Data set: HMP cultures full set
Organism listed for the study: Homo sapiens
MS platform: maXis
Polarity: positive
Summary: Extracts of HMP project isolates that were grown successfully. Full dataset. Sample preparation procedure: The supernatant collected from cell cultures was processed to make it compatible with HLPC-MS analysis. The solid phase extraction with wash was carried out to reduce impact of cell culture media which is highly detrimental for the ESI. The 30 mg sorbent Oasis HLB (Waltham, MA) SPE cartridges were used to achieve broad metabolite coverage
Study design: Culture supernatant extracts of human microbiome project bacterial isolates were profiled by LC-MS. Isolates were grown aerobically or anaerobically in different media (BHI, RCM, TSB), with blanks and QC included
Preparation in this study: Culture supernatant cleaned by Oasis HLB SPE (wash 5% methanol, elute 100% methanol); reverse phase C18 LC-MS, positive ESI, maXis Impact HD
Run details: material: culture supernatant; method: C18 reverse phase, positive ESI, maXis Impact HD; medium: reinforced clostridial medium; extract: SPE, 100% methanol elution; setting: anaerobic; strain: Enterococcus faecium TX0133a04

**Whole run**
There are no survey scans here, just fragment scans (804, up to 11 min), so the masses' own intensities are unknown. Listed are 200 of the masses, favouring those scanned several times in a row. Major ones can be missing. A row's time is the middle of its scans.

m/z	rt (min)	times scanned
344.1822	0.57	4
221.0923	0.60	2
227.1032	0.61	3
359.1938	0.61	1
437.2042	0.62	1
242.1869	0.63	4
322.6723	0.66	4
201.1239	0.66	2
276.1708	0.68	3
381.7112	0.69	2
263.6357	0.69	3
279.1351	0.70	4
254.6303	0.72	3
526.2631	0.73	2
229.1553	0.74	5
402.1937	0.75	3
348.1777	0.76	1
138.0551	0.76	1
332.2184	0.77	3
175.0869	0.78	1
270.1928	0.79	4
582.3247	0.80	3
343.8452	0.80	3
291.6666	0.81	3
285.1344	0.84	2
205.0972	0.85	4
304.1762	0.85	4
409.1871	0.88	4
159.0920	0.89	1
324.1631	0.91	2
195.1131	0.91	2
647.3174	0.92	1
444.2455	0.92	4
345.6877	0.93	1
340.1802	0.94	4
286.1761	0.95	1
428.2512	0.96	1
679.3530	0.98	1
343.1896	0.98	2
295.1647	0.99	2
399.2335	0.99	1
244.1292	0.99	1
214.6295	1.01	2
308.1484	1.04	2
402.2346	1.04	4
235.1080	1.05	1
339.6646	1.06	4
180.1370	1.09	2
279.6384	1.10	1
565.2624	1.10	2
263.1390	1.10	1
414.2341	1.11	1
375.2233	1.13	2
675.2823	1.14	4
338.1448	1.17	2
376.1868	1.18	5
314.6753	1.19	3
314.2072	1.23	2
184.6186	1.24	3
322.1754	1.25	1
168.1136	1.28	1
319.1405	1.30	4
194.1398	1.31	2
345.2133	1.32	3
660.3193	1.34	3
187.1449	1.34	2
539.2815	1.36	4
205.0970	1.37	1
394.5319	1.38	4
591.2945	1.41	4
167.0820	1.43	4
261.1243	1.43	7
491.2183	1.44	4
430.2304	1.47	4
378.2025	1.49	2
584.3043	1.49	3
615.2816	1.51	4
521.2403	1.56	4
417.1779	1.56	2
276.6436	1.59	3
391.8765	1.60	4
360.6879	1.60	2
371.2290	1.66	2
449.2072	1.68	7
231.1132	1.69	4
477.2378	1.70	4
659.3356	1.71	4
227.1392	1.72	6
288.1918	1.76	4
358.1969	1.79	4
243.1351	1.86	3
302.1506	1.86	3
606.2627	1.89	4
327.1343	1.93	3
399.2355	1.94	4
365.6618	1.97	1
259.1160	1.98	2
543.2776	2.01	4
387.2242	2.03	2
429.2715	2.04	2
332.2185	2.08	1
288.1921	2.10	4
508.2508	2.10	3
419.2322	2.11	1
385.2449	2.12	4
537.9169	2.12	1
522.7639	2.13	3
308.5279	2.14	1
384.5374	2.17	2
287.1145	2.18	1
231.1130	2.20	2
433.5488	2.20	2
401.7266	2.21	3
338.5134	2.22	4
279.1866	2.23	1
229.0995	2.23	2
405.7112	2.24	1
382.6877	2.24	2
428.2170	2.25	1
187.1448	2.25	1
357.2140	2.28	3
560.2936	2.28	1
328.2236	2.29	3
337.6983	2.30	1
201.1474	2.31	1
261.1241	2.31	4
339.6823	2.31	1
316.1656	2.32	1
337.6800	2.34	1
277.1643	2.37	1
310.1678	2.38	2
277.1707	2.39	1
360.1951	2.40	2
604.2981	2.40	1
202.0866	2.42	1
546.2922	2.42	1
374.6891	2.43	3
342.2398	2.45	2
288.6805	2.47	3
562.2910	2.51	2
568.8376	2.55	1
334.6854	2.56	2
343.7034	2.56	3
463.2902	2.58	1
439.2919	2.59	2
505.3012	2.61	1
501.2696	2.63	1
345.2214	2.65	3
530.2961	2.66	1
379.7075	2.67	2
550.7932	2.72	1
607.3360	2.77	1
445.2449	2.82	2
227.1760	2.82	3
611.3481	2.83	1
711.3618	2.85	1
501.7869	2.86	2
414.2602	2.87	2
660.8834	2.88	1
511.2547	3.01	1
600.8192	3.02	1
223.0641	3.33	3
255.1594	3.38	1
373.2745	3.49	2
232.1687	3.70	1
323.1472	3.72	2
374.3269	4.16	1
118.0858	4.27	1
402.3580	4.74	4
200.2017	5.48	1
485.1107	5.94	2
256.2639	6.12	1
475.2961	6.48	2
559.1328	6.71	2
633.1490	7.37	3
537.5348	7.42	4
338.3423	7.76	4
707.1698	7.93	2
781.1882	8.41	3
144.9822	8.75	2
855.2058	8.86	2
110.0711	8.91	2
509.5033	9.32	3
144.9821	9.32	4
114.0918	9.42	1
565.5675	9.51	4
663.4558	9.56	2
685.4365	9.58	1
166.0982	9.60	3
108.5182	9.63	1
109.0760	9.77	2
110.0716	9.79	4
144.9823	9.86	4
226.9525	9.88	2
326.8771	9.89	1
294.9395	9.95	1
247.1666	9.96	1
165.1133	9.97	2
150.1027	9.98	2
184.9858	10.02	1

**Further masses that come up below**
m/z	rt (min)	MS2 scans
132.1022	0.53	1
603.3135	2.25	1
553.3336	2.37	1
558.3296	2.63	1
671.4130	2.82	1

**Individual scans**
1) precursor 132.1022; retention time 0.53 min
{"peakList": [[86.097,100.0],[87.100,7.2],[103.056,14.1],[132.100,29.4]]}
Tentatively Leucine, CC(C)CC(N)C(=O)O or a related isomer (C6H13NO2, [M+H]+). Confidence 0.59. Likely class: Carboxylic acids and derivatives.
Peaks: 86.097 C5H12N+ | 132.100 precursor

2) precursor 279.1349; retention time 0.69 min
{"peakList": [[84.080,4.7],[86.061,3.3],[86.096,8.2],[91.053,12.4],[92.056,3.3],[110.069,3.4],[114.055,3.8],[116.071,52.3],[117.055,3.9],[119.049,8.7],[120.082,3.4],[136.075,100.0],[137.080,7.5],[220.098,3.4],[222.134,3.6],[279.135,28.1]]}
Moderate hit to tyrosyl-proline, NC(Cc1ccc(O)cc1)C(=O)N1CCCC1C(=O)O; C14H18N2O4 as [M+H]+. The formula is firmer than the structure. (Organic acids and derivatives > Carboxylic acids and derivatives).
Peaks: 84.080 C5H10N+ | 86.096 C5H12N+ | 91.053 C7H7+ | 114.055 C5H8NO2+ | 116.071 C5H10NO2+ | 119.049 C8H7O+ | 136.075 C8H10NO+ | 279.135 precursor

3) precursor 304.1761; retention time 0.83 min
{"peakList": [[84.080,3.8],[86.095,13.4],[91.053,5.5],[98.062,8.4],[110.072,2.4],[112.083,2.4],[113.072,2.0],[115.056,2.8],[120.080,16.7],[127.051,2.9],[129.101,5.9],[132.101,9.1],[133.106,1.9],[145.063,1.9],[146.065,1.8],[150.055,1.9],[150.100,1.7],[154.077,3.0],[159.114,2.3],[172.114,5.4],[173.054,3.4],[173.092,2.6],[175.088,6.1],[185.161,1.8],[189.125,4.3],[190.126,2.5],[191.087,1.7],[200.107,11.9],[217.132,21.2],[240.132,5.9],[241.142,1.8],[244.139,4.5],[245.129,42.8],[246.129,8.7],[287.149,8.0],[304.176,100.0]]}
Likely N=C(N)NCCCC1NC(=O)C(Cc2ccccc2)NC1=O or a close isomer (C15H21N5O2, [M+H]+). Confidence 0.74. Likely class: Carboxylic acids and derivatives.
Peaks: 84.080 C5H10N+ | 86.095 C5H12N+ | 91.053 C7H7+ | 110.072 C5H8N3+ | 113.072 C5H9N2O+ | 120.080 C8H10N+ | 127.051 C5H7N2O2+ | 129.101 C6H13N2O+ | 132.101 C6H14NO2+ | 145.063 C10H9O+ | 150.055 C8H8NO2+ | 189.125 C11H15N3+• | 200.107 C13H14NO+ | 217.132 C13H17N2O+ | 245.129 C14H17N2O2+ | 287.149 C15H19N4O2+ | 304.176 precursor

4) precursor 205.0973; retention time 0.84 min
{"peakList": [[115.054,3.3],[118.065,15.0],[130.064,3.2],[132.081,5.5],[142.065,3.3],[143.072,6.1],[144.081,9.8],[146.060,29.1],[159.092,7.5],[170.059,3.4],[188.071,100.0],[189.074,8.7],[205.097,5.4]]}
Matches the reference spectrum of Tryptophan. Formula C11H12N2O2, ion [M+H]+, structure NC(Cc1c[nH]c2ccccc12)C(=O)O. The isomer O=C(O)CNCc1c[nH]c2ccccc12 fits about as well.
Peaks: 115.054 C9H7+ | 118.065 C8H8N+ | 130.064 C9H8N+ | 132.081 C9H10N+ | 142.065 C10H8N+ | 144.081 C10H10N+ | 146.060 C9H8NO+ | 159.092 C10H11N2+ | 170.059 C11H8NO+ | 188.071 C11H10NO2+ | 205.097 precursor

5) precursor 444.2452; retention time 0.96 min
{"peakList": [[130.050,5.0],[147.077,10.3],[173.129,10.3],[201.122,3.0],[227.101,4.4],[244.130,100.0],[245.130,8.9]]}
Likely formula C19H33N5O7 ([M+H]+, ion C19H34N5O7+). Confidence 0.99.
Ranked candidates for C19H33N5O7 [M+H]+: 0.13 CCC(C)C(NC(=O)C(N)CO)C(=O)N1CCCC1C(=O)NC(CCC(N)=O)C(=O)O (in silico) | 0.06 CC(C)CC(NC(=O)C(N)CO)C(=O)N1CCCC1C(=O)NC(CCC(N)=O)C(=O)O (in silico) | 0.81 none of these
Peaks: 130.050 C5H8NO3+ | 147.077 C5H11N2O3+ | 173.129 C8H17N2O2+ | 227.101 C10H15N2O4+

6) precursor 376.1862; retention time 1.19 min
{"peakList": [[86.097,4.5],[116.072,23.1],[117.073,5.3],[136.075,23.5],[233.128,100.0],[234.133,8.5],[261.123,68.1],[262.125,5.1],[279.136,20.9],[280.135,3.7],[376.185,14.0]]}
Likely Pro-Tyr-Pro, O=C(NC(Cc1ccc(O)cc1)C(=O)N1CCCC1C(=O)O)C1CCCN1 or a close isomer (C19H25N3O5, [M+H]+). Confidence 0.73.
Peaks: 86.097 C5H12N+ | 136.075 C8H10NO+ | 233.128 C13H17N2O2+ | 261.123 C14H17N2O3+ | 279.136 C17H17N3O+• | 376.185 precursor

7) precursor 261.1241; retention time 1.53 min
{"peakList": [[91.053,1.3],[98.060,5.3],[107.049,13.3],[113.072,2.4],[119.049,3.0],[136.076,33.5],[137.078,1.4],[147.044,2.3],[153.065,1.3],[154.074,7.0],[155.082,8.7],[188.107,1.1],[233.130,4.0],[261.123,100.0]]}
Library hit: cyclo(tyrosyl-prolyl); C14H16N2O3; [M+H]+; Oc1ccc(CC2N=C(O)C3CCCN3C2=O)cc1. Class: Organic acids and derivatives > Carboxylic acids and derivatives.
Peaks: 91.053 C7H7+ benzyl/tropylium | 98.060 C5H8NO+ | 107.049 C7H7O+ hydroxybenzyl | 113.072 C5H9N2O+ | 119.049 C8H7O+ | 136.076 C8H10NO+ tyrosine immonium | 147.044 C9H7O2+ | 153.065 C7H9N2O2+ from *C1N=C(O)C2CCCN2C1=O | 154.074 C7H10N2O2+• | 155.082 C7H11N2O2+ from *C1N=C(O)C2CCCN2C1=O | 188.107 C12H14NO+ | 261.123 precursor

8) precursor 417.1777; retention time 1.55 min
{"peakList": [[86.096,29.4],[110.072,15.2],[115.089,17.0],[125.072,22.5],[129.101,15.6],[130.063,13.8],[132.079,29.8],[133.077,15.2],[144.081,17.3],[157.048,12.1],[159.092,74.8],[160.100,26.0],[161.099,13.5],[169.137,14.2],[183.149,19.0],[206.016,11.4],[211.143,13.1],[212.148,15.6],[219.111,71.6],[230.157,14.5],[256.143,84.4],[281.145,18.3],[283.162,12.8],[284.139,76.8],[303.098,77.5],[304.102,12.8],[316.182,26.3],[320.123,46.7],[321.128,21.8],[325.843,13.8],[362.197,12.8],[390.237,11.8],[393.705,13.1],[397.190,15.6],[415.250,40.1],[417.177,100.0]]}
Likely O=C(O)CC(NC(=O)C(Cc1c[nH]c2ccccc12)NC(=O)C1CCCN1)C(=O)O or a close isomer (C20H24N4O6, [M+H]+). Confidence 0.73.
Peaks: 86.096 C5H12N+ | 129.101 C6H13N2O+ | 132.079 C9H10N+ | 144.081 C10H10N+ | 157.048 C7H9O4+ | 159.092 C10H11N2+ | 160.100 C10H12N2+• | 183.149 C10H19N2O+ | 211.143 C11H19N2O2+ | 219.111 C12H15N2O2+ | 256.143 C15H18N3O+ | 284.139 C16H18N3O2+ | 303.098 C15H15N2O5+ | 320.123 C15H18N3O5+ | 417.177 precursor

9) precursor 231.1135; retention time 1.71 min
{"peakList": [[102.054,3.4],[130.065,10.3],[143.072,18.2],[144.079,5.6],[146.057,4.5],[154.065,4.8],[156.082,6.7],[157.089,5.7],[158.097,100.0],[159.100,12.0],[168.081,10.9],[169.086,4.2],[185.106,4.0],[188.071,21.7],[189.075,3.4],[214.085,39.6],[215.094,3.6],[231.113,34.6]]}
[M+H]+, C13H14N2O2, CC1NC(C(=O)O)Cc2c1[nH]c1ccccc21, Tetrahydroharman-3-carboxylic acid [level 2].
Peaks: 102.054 C4H8NO2+ | 130.065 C9H8N+ indolylmethyl (quinolinium) | 143.072 C10H9N+• | 144.079 C10H10N+ | 154.065 C11H8N+ | 158.097 C11H12N+ | 168.081 C12H10N+ | 185.106 C12H13N2+ | 188.071 C11H10NO2+ | 214.085 C13H12NO2+ | 231.113 precursor

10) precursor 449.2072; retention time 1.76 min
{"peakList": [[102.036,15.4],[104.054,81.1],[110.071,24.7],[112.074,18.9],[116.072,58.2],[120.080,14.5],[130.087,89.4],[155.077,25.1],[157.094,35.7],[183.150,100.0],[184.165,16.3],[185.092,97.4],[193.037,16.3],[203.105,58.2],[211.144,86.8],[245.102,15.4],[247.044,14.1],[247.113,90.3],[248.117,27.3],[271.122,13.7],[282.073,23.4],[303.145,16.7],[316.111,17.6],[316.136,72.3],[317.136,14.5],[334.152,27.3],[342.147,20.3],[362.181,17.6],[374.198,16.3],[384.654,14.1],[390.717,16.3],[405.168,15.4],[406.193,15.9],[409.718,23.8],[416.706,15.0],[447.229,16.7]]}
Likely formula C18H32N4O7S ([M+H]+, ion C18H33N4O7S+). Confidence 0.92. Likely class: Carboxylic acids and derivatives.
Ranked candidates for C18H32N4O7S [M+H]+: 0.47 CSCCC(NC(=O)C(NC(=O)C(N)C(C)O)C(C)O)C(=O)N1CCCC1C(=O)O | 0.53 none of these
Peaks: 102.036 C4H8NS+ | 110.071 C5H8N3+ | 112.074 C6H10NO+ | 120.080 C8H10N+ | 185.092 C8H13N2O3+ | 193.037 C4H9N4O3S+ | 203.105 C13H15O2+ | 211.144 C11H19N2O2+ | 247.113 C15H19OS+ | 282.073 C8H16N3O6S+ | 342.147 C15H24N3O4S+ | 362.181 C14H26N4O7+• | 405.168 C17H29N2O7S+

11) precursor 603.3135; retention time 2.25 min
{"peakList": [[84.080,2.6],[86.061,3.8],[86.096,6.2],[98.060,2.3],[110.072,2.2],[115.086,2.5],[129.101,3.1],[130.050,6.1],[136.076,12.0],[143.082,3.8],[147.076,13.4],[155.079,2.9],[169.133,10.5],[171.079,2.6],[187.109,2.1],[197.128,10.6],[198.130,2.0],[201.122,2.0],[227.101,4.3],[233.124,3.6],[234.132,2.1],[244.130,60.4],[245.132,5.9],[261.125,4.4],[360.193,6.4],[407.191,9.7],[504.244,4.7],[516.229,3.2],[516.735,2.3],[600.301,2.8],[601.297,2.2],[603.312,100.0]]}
Likely CC(C)C(N)C(=O)N1CCCC1C(=O)NC(Cc1ccc(O)cc1)C(=O)N1CCCC1C(=O)NC(CCC(N)=O)C(=O)O or a close isomer (C29H42N6O8, [M+H]+). Confidence 0.75. Likely class: Polypeptides.
Peaks: 84.080 C5H10N+ | 86.061 C4H8NO+ | 86.096 C5H12N+ | 115.086 C5H11N2O+ | 129.101 C6H13N2O+ | 130.050 C5H8NO3+ | 136.076 C8H10NO+ | 143.082 C6H11N2O2+ | 147.076 C5H11N2O3+ | 169.133 C9H17N2O+ | 171.079 C12H11O+ | 197.128 C10H17N2O2+ | 227.101 C10H15N2O4+ | 233.124 C8H17N4O4+ | 407.191 C19H27N4O6+ | 504.244 C24H34N5O7+ | 516.229 C26H34N3O8+ | 603.312 precursor

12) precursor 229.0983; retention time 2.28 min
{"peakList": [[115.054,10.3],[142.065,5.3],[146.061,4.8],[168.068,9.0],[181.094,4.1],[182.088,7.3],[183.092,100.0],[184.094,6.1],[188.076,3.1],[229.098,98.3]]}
Likely CC1=NC(C(=O)O)Cc2c1[nH]c1ccccc21 (C13H12N2O2, [M+H]+). Confidence 0.71.
Ranked candidates for C13H12N2O2 [M+H]+: 0.71 CC1=NC(C(=O)O)Cc2c1[nH]c1ccccc21 | 0.29 none of these
Peaks: 115.054 C9H7+ | 142.065 C10H8N+ | 183.092 C12H11N2+ | 229.098 precursor

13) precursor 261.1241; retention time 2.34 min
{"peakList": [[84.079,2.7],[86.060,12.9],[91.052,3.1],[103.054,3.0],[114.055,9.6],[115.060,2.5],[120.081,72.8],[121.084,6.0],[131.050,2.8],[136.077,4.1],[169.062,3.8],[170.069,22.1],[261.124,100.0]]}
Tentative: cyclo(Phe-4-Hyp) (C14H16N2O3, [M+H]+), O=C1NC(Cc2ccccc2)C(=O)N2CC(O)CC12, or a close isomer.
Peaks: 103.054 C8H7+ | 114.055 C5H8NO2+ | 120.081 C8H10N+ | 170.069 C7H10N2O3+• | 261.124 precursor

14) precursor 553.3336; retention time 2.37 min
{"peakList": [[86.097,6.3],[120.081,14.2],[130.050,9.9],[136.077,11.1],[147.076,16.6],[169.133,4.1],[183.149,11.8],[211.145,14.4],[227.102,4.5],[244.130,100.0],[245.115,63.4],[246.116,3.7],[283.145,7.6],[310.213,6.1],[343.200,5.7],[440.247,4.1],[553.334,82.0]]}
Tentatively CC(C)CC(N)C(=O)N1CCCC1C(=O)NC(C(=O)N1CCCC1C(=O)NC(CCC(N)=O)C(=O)O)C(C)C or a related isomer (C26H44N6O7, [M+H]+). Confidence 0.58.
Peaks: 86.097 C5H12N+ | 120.081 C8H10N+ | 130.050 C5H8NO3+ | 147.076 C5H11N2O3+ | 169.133 C9H17N2O+ | 183.149 C10H19N2O+ | 211.145 C11H19N2O2+ | 244.130 C10H18N3O4+ | 245.115 C11H13N6O+ | 343.200 C20H27N2O3+ | 440.247 C20H34N5O6+ | 553.334 precursor

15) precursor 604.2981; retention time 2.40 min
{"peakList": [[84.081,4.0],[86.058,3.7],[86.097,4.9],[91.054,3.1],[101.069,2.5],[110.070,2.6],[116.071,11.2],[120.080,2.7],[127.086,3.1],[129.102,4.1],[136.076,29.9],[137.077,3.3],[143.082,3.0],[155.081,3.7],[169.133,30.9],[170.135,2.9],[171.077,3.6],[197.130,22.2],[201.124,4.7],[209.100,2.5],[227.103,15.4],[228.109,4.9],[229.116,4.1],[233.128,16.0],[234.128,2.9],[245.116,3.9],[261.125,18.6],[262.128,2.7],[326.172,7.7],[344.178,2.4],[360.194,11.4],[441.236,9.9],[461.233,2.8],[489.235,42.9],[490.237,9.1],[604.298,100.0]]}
Tentatively beta-casochemotide-1, CC(C)C(NC(=O)C1CCCN1C(=O)C(N)Cc1ccc(O)cc1)C(=O)NC(CCC(=O)O)C(=O)N1CCCC1C(=O)O or a related isomer (C29H41N5O9, [M+H]+). Confidence 0.53. Likely class: Polypeptides.
Peaks: 84.081 C5H10N+ | 86.097 C5H12N+ | 91.054 C7H7+ | 110.070 C5H8N3+ | 116.071 C5H10NO2+ | 120.080 C8H10N+ | 127.086 C6H11N2O+ | 129.102 C6H13N2O+ | 136.076 C8H10NO+ | 143.082 C6H11N2O2+ | 155.081 C7H11N2O2+ | 169.133 C9H17N2O+ | 201.124 C9H17N2O3+ | 227.103 C10H15N2O4+ | 228.109 C8H14N5O3+ | 233.128 C13H17N2O2+ | 234.128 C17H16N+ | 245.116 C15H17O3+ | 489.235 C24H33N4O7+ | 604.298 precursor

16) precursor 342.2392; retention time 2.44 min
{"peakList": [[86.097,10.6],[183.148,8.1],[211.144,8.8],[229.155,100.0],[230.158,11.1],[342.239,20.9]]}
[M+H]+ of diprotin A (C17H31N3O4); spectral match. CCC(C)C(N)C(=O)N1CCCC1C(=O)NC(C(=O)O)C(C)CC Regioisomers cannot be ruled out by MS2. Compound class: Organic acids and derivatives > Carboxylic acids and derivatives.
Peaks: 86.097 C5H12N+ | 183.148 C10H19N2O+ | 211.144 C11H19N2O2+ | 229.155 C11H21N2O3+ | 342.239 precursor

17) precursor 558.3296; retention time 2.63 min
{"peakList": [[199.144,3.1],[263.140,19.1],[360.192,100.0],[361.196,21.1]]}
Likely CC(C)C(N)C(=O)NC(C(=O)N1CCCC1C(=O)N1CCCC1C(=O)NC(Cc1ccccc1)C(=O)O)C(C)C or a close isomer (C29H43N5O6, [M+H]+). Confidence 0.78. Likely class: Polypeptides.
Peaks: 360.192 C19H26N3O4+

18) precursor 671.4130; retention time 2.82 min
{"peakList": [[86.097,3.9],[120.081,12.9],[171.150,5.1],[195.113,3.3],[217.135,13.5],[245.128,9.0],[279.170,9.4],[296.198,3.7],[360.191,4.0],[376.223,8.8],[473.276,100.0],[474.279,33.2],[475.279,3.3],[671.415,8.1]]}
Tentatively CC(C)CC(NC(=O)C(Cc1ccccc1)NC(=O)C1CCCN1C(=O)C1CCCN1C(=O)C(NC(=O)C(N)C(C)C)C(C)C)C(=O)O or a related isomer (C35H54N6O7, [M+H]+). Confidence 0.58. Likely class: Polypeptides.
Peaks: 120.081 C8H10N+ | 171.150 C9H19N2O+ | 217.135 C13H17N2O+ | 245.128 C14H17N2O2+ | 279.170 C15H23N2O3+ | 360.191 C19H26N3O4+ | 376.223 C20H30N3O4+ | 473.276 C25H37N4O5+ | 671.415 precursor

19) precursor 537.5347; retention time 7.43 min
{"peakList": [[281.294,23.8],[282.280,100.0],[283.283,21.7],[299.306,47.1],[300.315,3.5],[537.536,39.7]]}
Tentatively N-[2-(hexadecanoylamino)ethyl]hexadecanamide, CCCCCCCCCCCCCCCC(=O)NCCNC(=O)CCCCCCCCCCCCCCC or a related isomer (C34H68N2O2, [M+H]+). Confidence 0.67. Likely class: Fatty Acyls.
Peaks: 281.294 C18H37N2+ | 282.280 C18H36NO+ | 299.306 C18H39N2O+ | 537.536 precursor

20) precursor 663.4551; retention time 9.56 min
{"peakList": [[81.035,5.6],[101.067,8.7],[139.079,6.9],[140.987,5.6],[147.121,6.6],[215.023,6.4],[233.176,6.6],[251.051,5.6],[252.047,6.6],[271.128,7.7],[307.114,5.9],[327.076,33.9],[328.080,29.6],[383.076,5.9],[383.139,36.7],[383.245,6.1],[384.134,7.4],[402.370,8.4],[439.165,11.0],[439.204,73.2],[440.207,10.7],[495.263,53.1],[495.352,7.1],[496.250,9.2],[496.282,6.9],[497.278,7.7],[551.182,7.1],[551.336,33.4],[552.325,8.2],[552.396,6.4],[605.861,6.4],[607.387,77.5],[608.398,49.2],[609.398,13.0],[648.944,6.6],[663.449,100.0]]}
Level 3: C42H63O4P | [M+H]+ | Tris(2,4-di-tert-butylphenyl)phosphate or isomer | CC(C)(C)c1ccc(OP(=O)(Oc2ccc(C(C)(C)C)cc2C(C)(C)C)Oc2ccc(C(C)(C)C)cc2C(C)(C)C)c(C(C)(C)C)c1.
Peaks: 327.076 C18H16O4P+ | 383.139 C22H24O4P+ | 439.204 C26H32O4P+ | 495.263 C30H40O4P+ | 497.278 C30H42O4P+ | 607.387 C38H56O4P+ | 608.398 C38H57O4P+• | 663.449 precursor

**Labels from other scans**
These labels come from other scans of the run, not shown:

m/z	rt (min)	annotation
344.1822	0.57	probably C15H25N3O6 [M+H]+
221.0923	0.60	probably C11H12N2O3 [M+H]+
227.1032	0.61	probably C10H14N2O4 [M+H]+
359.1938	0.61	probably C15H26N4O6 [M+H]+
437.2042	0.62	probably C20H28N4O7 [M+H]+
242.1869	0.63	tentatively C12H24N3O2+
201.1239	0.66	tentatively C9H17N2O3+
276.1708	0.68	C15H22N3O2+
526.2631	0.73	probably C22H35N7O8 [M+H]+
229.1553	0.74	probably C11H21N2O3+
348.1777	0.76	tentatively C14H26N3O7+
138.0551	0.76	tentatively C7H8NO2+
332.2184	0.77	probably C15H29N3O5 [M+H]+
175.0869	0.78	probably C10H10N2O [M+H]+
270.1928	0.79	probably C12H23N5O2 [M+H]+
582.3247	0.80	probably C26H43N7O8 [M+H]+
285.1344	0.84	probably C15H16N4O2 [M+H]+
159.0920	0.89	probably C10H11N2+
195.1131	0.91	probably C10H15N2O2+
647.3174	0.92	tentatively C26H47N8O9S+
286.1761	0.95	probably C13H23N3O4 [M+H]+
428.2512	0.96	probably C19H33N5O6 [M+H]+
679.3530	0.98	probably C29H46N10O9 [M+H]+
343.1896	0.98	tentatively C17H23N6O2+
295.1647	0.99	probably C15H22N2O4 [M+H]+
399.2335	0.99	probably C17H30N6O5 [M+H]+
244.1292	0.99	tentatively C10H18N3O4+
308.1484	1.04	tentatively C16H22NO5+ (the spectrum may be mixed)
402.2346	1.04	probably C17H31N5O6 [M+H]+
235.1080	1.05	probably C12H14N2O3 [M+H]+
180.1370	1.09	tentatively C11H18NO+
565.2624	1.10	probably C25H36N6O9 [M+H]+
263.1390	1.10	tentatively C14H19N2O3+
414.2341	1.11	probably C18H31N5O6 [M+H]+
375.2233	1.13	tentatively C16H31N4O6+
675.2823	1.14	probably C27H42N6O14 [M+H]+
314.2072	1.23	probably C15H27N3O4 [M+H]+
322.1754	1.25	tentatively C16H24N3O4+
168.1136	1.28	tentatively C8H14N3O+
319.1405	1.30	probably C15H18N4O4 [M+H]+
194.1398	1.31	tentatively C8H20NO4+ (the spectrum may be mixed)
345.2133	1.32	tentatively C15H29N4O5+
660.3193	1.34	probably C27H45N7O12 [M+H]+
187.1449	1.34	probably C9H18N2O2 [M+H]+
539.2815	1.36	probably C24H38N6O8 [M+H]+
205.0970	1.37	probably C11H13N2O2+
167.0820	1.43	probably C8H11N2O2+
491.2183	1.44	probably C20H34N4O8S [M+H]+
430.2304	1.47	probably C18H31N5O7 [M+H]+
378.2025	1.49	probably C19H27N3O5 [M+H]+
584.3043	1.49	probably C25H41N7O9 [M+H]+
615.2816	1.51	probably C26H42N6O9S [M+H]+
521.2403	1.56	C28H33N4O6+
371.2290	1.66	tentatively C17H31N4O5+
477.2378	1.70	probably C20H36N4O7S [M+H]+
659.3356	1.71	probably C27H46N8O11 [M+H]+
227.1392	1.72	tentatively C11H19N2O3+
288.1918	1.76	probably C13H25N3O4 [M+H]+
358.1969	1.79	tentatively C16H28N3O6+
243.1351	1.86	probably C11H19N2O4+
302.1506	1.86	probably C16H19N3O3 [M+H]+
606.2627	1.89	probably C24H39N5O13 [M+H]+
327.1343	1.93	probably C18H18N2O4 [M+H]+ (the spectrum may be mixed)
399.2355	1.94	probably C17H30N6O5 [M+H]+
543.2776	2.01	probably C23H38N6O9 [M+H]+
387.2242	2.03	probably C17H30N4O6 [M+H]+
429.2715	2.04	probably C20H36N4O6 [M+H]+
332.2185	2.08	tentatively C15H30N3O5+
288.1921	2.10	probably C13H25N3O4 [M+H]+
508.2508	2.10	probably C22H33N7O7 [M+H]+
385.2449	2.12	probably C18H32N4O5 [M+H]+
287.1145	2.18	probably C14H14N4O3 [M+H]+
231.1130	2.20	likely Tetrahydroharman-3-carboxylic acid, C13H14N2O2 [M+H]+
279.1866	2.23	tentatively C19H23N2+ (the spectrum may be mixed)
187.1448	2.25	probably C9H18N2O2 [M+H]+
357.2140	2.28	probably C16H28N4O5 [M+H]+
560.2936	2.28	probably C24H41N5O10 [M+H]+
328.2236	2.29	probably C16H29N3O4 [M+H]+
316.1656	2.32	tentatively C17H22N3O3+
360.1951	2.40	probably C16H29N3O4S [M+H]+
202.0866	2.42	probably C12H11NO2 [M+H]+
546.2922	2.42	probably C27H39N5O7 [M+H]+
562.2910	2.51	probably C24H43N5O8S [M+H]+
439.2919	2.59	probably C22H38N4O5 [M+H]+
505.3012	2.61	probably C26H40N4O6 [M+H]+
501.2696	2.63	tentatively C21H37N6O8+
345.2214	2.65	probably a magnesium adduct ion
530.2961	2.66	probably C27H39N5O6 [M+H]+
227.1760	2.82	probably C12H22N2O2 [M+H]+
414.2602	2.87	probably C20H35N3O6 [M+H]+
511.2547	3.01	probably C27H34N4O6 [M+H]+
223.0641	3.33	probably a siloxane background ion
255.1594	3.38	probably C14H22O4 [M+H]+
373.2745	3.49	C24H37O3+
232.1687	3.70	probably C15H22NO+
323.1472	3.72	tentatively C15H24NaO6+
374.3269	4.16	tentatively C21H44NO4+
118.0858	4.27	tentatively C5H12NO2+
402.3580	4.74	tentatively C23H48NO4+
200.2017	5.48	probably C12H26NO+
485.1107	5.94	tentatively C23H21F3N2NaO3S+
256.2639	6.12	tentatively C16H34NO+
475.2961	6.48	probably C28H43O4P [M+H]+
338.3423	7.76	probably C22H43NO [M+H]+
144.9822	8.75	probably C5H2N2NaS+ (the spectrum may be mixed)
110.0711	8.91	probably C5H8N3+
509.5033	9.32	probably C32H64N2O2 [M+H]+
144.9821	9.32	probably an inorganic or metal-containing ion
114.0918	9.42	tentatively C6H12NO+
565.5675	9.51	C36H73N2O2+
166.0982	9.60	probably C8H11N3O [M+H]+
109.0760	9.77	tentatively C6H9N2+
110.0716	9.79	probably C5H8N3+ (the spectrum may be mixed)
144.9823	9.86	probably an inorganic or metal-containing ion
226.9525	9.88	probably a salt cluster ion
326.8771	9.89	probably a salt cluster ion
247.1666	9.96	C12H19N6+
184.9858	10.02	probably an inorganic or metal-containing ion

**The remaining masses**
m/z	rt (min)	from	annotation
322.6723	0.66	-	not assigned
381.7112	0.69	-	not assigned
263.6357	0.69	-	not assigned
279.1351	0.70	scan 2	tentatively tyrosyl-proline or an isomer, C14H18N2O4 [M+H]+
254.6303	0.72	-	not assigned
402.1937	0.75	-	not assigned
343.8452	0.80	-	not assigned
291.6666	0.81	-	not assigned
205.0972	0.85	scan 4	putatively Tryptophan or an isomer, C11H12N2O2 [M+H]+
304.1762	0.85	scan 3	likely N=C(N)NCCCC1NC(=O)C(Cc2ccccc2)NC1=O or an isomer, C15H21N5O2 [M+H]+
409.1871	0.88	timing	probably [2M+H]+ of the molecule that gives 205.0972 (putatively Tryptophan or an isomer)
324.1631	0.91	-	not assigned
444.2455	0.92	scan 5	probably C19H33N5O7 [M+H]+
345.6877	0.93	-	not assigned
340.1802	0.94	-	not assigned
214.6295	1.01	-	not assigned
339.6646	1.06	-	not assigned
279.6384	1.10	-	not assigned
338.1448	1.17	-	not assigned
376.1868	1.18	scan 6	likely Pro-Tyr-Pro or an isomer, C19H25N3O5 [M+H]+
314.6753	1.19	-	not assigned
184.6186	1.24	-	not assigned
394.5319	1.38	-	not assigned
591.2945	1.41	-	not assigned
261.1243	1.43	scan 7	putatively cyclo(tyrosyl-prolyl), C14H16N2O3 [M+H]+
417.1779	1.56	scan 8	likely O=C(O)CC(NC(=O)C(Cc1c[nH]c2ccccc12)NC(=O)C1CCCN1)C(=O)O or an isomer, C20H24N4O6 [M+H]+
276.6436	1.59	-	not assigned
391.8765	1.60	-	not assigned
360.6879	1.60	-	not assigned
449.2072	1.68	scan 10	probably C18H32N4O7S [M+H]+
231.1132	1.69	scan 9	putatively Tetrahydroharman-3-carboxylic acid, C13H14N2O2 [M+H]+
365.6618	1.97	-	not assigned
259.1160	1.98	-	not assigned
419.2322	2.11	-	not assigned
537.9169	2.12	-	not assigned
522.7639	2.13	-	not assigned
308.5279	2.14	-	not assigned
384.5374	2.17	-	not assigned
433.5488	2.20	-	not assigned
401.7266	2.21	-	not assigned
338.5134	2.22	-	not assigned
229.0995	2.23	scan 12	likely CC1=NC(C(=O)O)Cc2c1[nH]c1ccccc21, C13H12N2O2 [M+H]+
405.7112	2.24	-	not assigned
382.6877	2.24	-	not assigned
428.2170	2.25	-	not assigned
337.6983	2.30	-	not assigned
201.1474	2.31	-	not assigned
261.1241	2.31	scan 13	tentatively cyclo(Phe-4-Hyp) or an isomer, C14H16N2O3 [M+H]+
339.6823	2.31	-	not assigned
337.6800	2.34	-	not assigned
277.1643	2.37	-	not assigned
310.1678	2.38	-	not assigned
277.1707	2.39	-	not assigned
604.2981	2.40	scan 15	tentatively beta-casochemotide-1 or an isomer, C29H41N5O9 [M+H]+
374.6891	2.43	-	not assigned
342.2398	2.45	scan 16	putatively diprotin A or an isomer, C17H31N3O4 [M+H]+
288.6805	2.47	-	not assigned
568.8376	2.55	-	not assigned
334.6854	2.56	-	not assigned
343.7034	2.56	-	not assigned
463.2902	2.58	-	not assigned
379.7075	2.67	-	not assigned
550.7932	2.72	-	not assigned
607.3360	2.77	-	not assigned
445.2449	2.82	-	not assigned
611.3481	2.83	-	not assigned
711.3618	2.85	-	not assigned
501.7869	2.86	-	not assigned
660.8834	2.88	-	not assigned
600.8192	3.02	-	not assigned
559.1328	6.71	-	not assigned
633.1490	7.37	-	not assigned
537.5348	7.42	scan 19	tentatively N-[2-(hexadecanoylamino)ethyl]hexadecanamide or an isomer, C34H68N2O2 [M+H]+, usually a lab contaminant
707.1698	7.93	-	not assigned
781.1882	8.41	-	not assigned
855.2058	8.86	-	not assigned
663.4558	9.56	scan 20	tentatively Tris(2,4-di-tert-butylphenyl)phosphate or an isomer, C42H63O4P [M+H]+, usually a lab contaminant
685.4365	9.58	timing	probably [M+Na]+ of the molecule that gives 663.4558 (tentatively Tris(2,4-di-tert-butylphenyl)phosphate or an isomer), usually a lab contaminant
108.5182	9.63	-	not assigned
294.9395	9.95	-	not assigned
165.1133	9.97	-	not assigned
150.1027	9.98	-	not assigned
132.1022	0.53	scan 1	tentatively Leucine or an isomer, C6H13NO2 [M+H]+
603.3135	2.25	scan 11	likely CC(C)C(N)C(=O)N1CCCC1C(=O)NC(Cc1ccc(O)cc1)C(=O)N1CCCC1C(=O)NC(CCC(N)=O)C(=O)O or an isomer, C29H42N6O8 [M+H]+
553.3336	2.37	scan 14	tentatively CC(C)CC(N)C(=O)N1CCCC1C(=O)NC(C(=O)N1CCCC1C(=O)NC(CCC(N)=O)C(=O)O)C(C)C or an isomer, C26H44N6O7 [M+H]+
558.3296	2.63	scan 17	likely CC(C)C(N)C(=O)NC(C(=O)N1CCCC1C(=O)N1CCCC1C(=O)NC(Cc1ccccc1)C(=O)O)C(C)C or an isomer, C29H43N5O6 [M+H]+
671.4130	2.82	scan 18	tentatively CC(C)CC(NC(=O)C(Cc1ccccc1)NC(=O)C1CCCN1C(=O)C1CCCN1C(=O)C(NC(=O)C(N)C(C)C)C(C)C)C(=O)O or an isomer, C35H54N6O7 [M+H]+

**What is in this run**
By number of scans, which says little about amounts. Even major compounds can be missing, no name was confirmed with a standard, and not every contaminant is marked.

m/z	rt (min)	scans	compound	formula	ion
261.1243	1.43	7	putatively cyclo(tyrosyl-prolyl)	C14H16N2O3	[M+H]+
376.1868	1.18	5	likely Pro-Tyr-Pro or an isomer	C19H25N3O5	[M+H]+
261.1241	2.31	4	tentatively cyclo(Phe-4-Hyp) or an isomer	C14H16N2O3	[M+H]+
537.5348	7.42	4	tentatively N-[2-(hexadecanoylamino)ethyl]hexadecanamide or an isomer, usually a lab contaminant	C34H68N2O2	[M+H]+
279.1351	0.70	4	tentatively tyrosyl-proline or an isomer	C14H18N2O4	[M+H]+
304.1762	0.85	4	likely N=C(N)NCCCC1NC(=O)C(Cc2ccccc2)NC1=O or an isomer	C15H21N5O2	[M+H]+
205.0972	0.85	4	putatively Tryptophan or an isomer	C11H12N2O2	[M+H]+
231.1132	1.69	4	putatively Tetrahydroharman-3-carboxylic acid	C13H14N2O2	[M+H]+
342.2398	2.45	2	putatively diprotin A or an isomer	C17H31N3O4	[M+H]+
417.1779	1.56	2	likely O=C(O)CC(NC(=O)C(Cc1c[nH]c2ccccc12)NC(=O)C1CCCN1)C(=O)O or an isomer	C20H24N4O6	[M+H]+
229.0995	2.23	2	likely CC1=NC(C(=O)O)Cc2c1[nH]c1ccccc21	C13H12N2O2	[M+H]+
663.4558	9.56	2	tentatively Tris(2,4-di-tert-butylphenyl)phosphate or an isomer, usually a lab contaminant	C42H63O4P	[M+H]+
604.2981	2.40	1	tentatively beta-casochemotide-1 or an isomer	C29H41N5O9	[M+H]+
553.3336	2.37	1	tentatively CC(C)CC(N)C(=O)N1CCCC1C(=O)NC(C(=O)N1CCCC1C(=O)NC(CCC(N)=O)C(=O)O)C(C)C or an isomer	C26H44N6O7	[M+H]+
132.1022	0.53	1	tentatively Leucine or an isomer	C6H13NO2	[M+H]+
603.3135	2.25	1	likely CC(C)C(N)C(=O)N1CCCC1C(=O)NC(Cc1ccc(O)cc1)C(=O)N1CCCC1C(=O)NC(CCC(N)=O)C(=O)O or an isomer	C29H42N6O8	[M+H]+
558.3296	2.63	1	likely CC(C)C(N)C(=O)NC(C(=O)N1CCCC1C(=O)N1CCCC1C(=O)NC(Cc1ccccc1)C(=O)O)C(C)C or an isomer	C29H43N5O6	[M+H]+
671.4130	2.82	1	tentatively CC(C)CC(NC(=O)C(Cc1ccccc1)NC(=O)C1CCCN1C(=O)C1CCCN1C(=O)C(NC(=O)C(N)C(C)C)C(C)C)C(=O)O or an isomer	C35H54N6O7	[M+H]+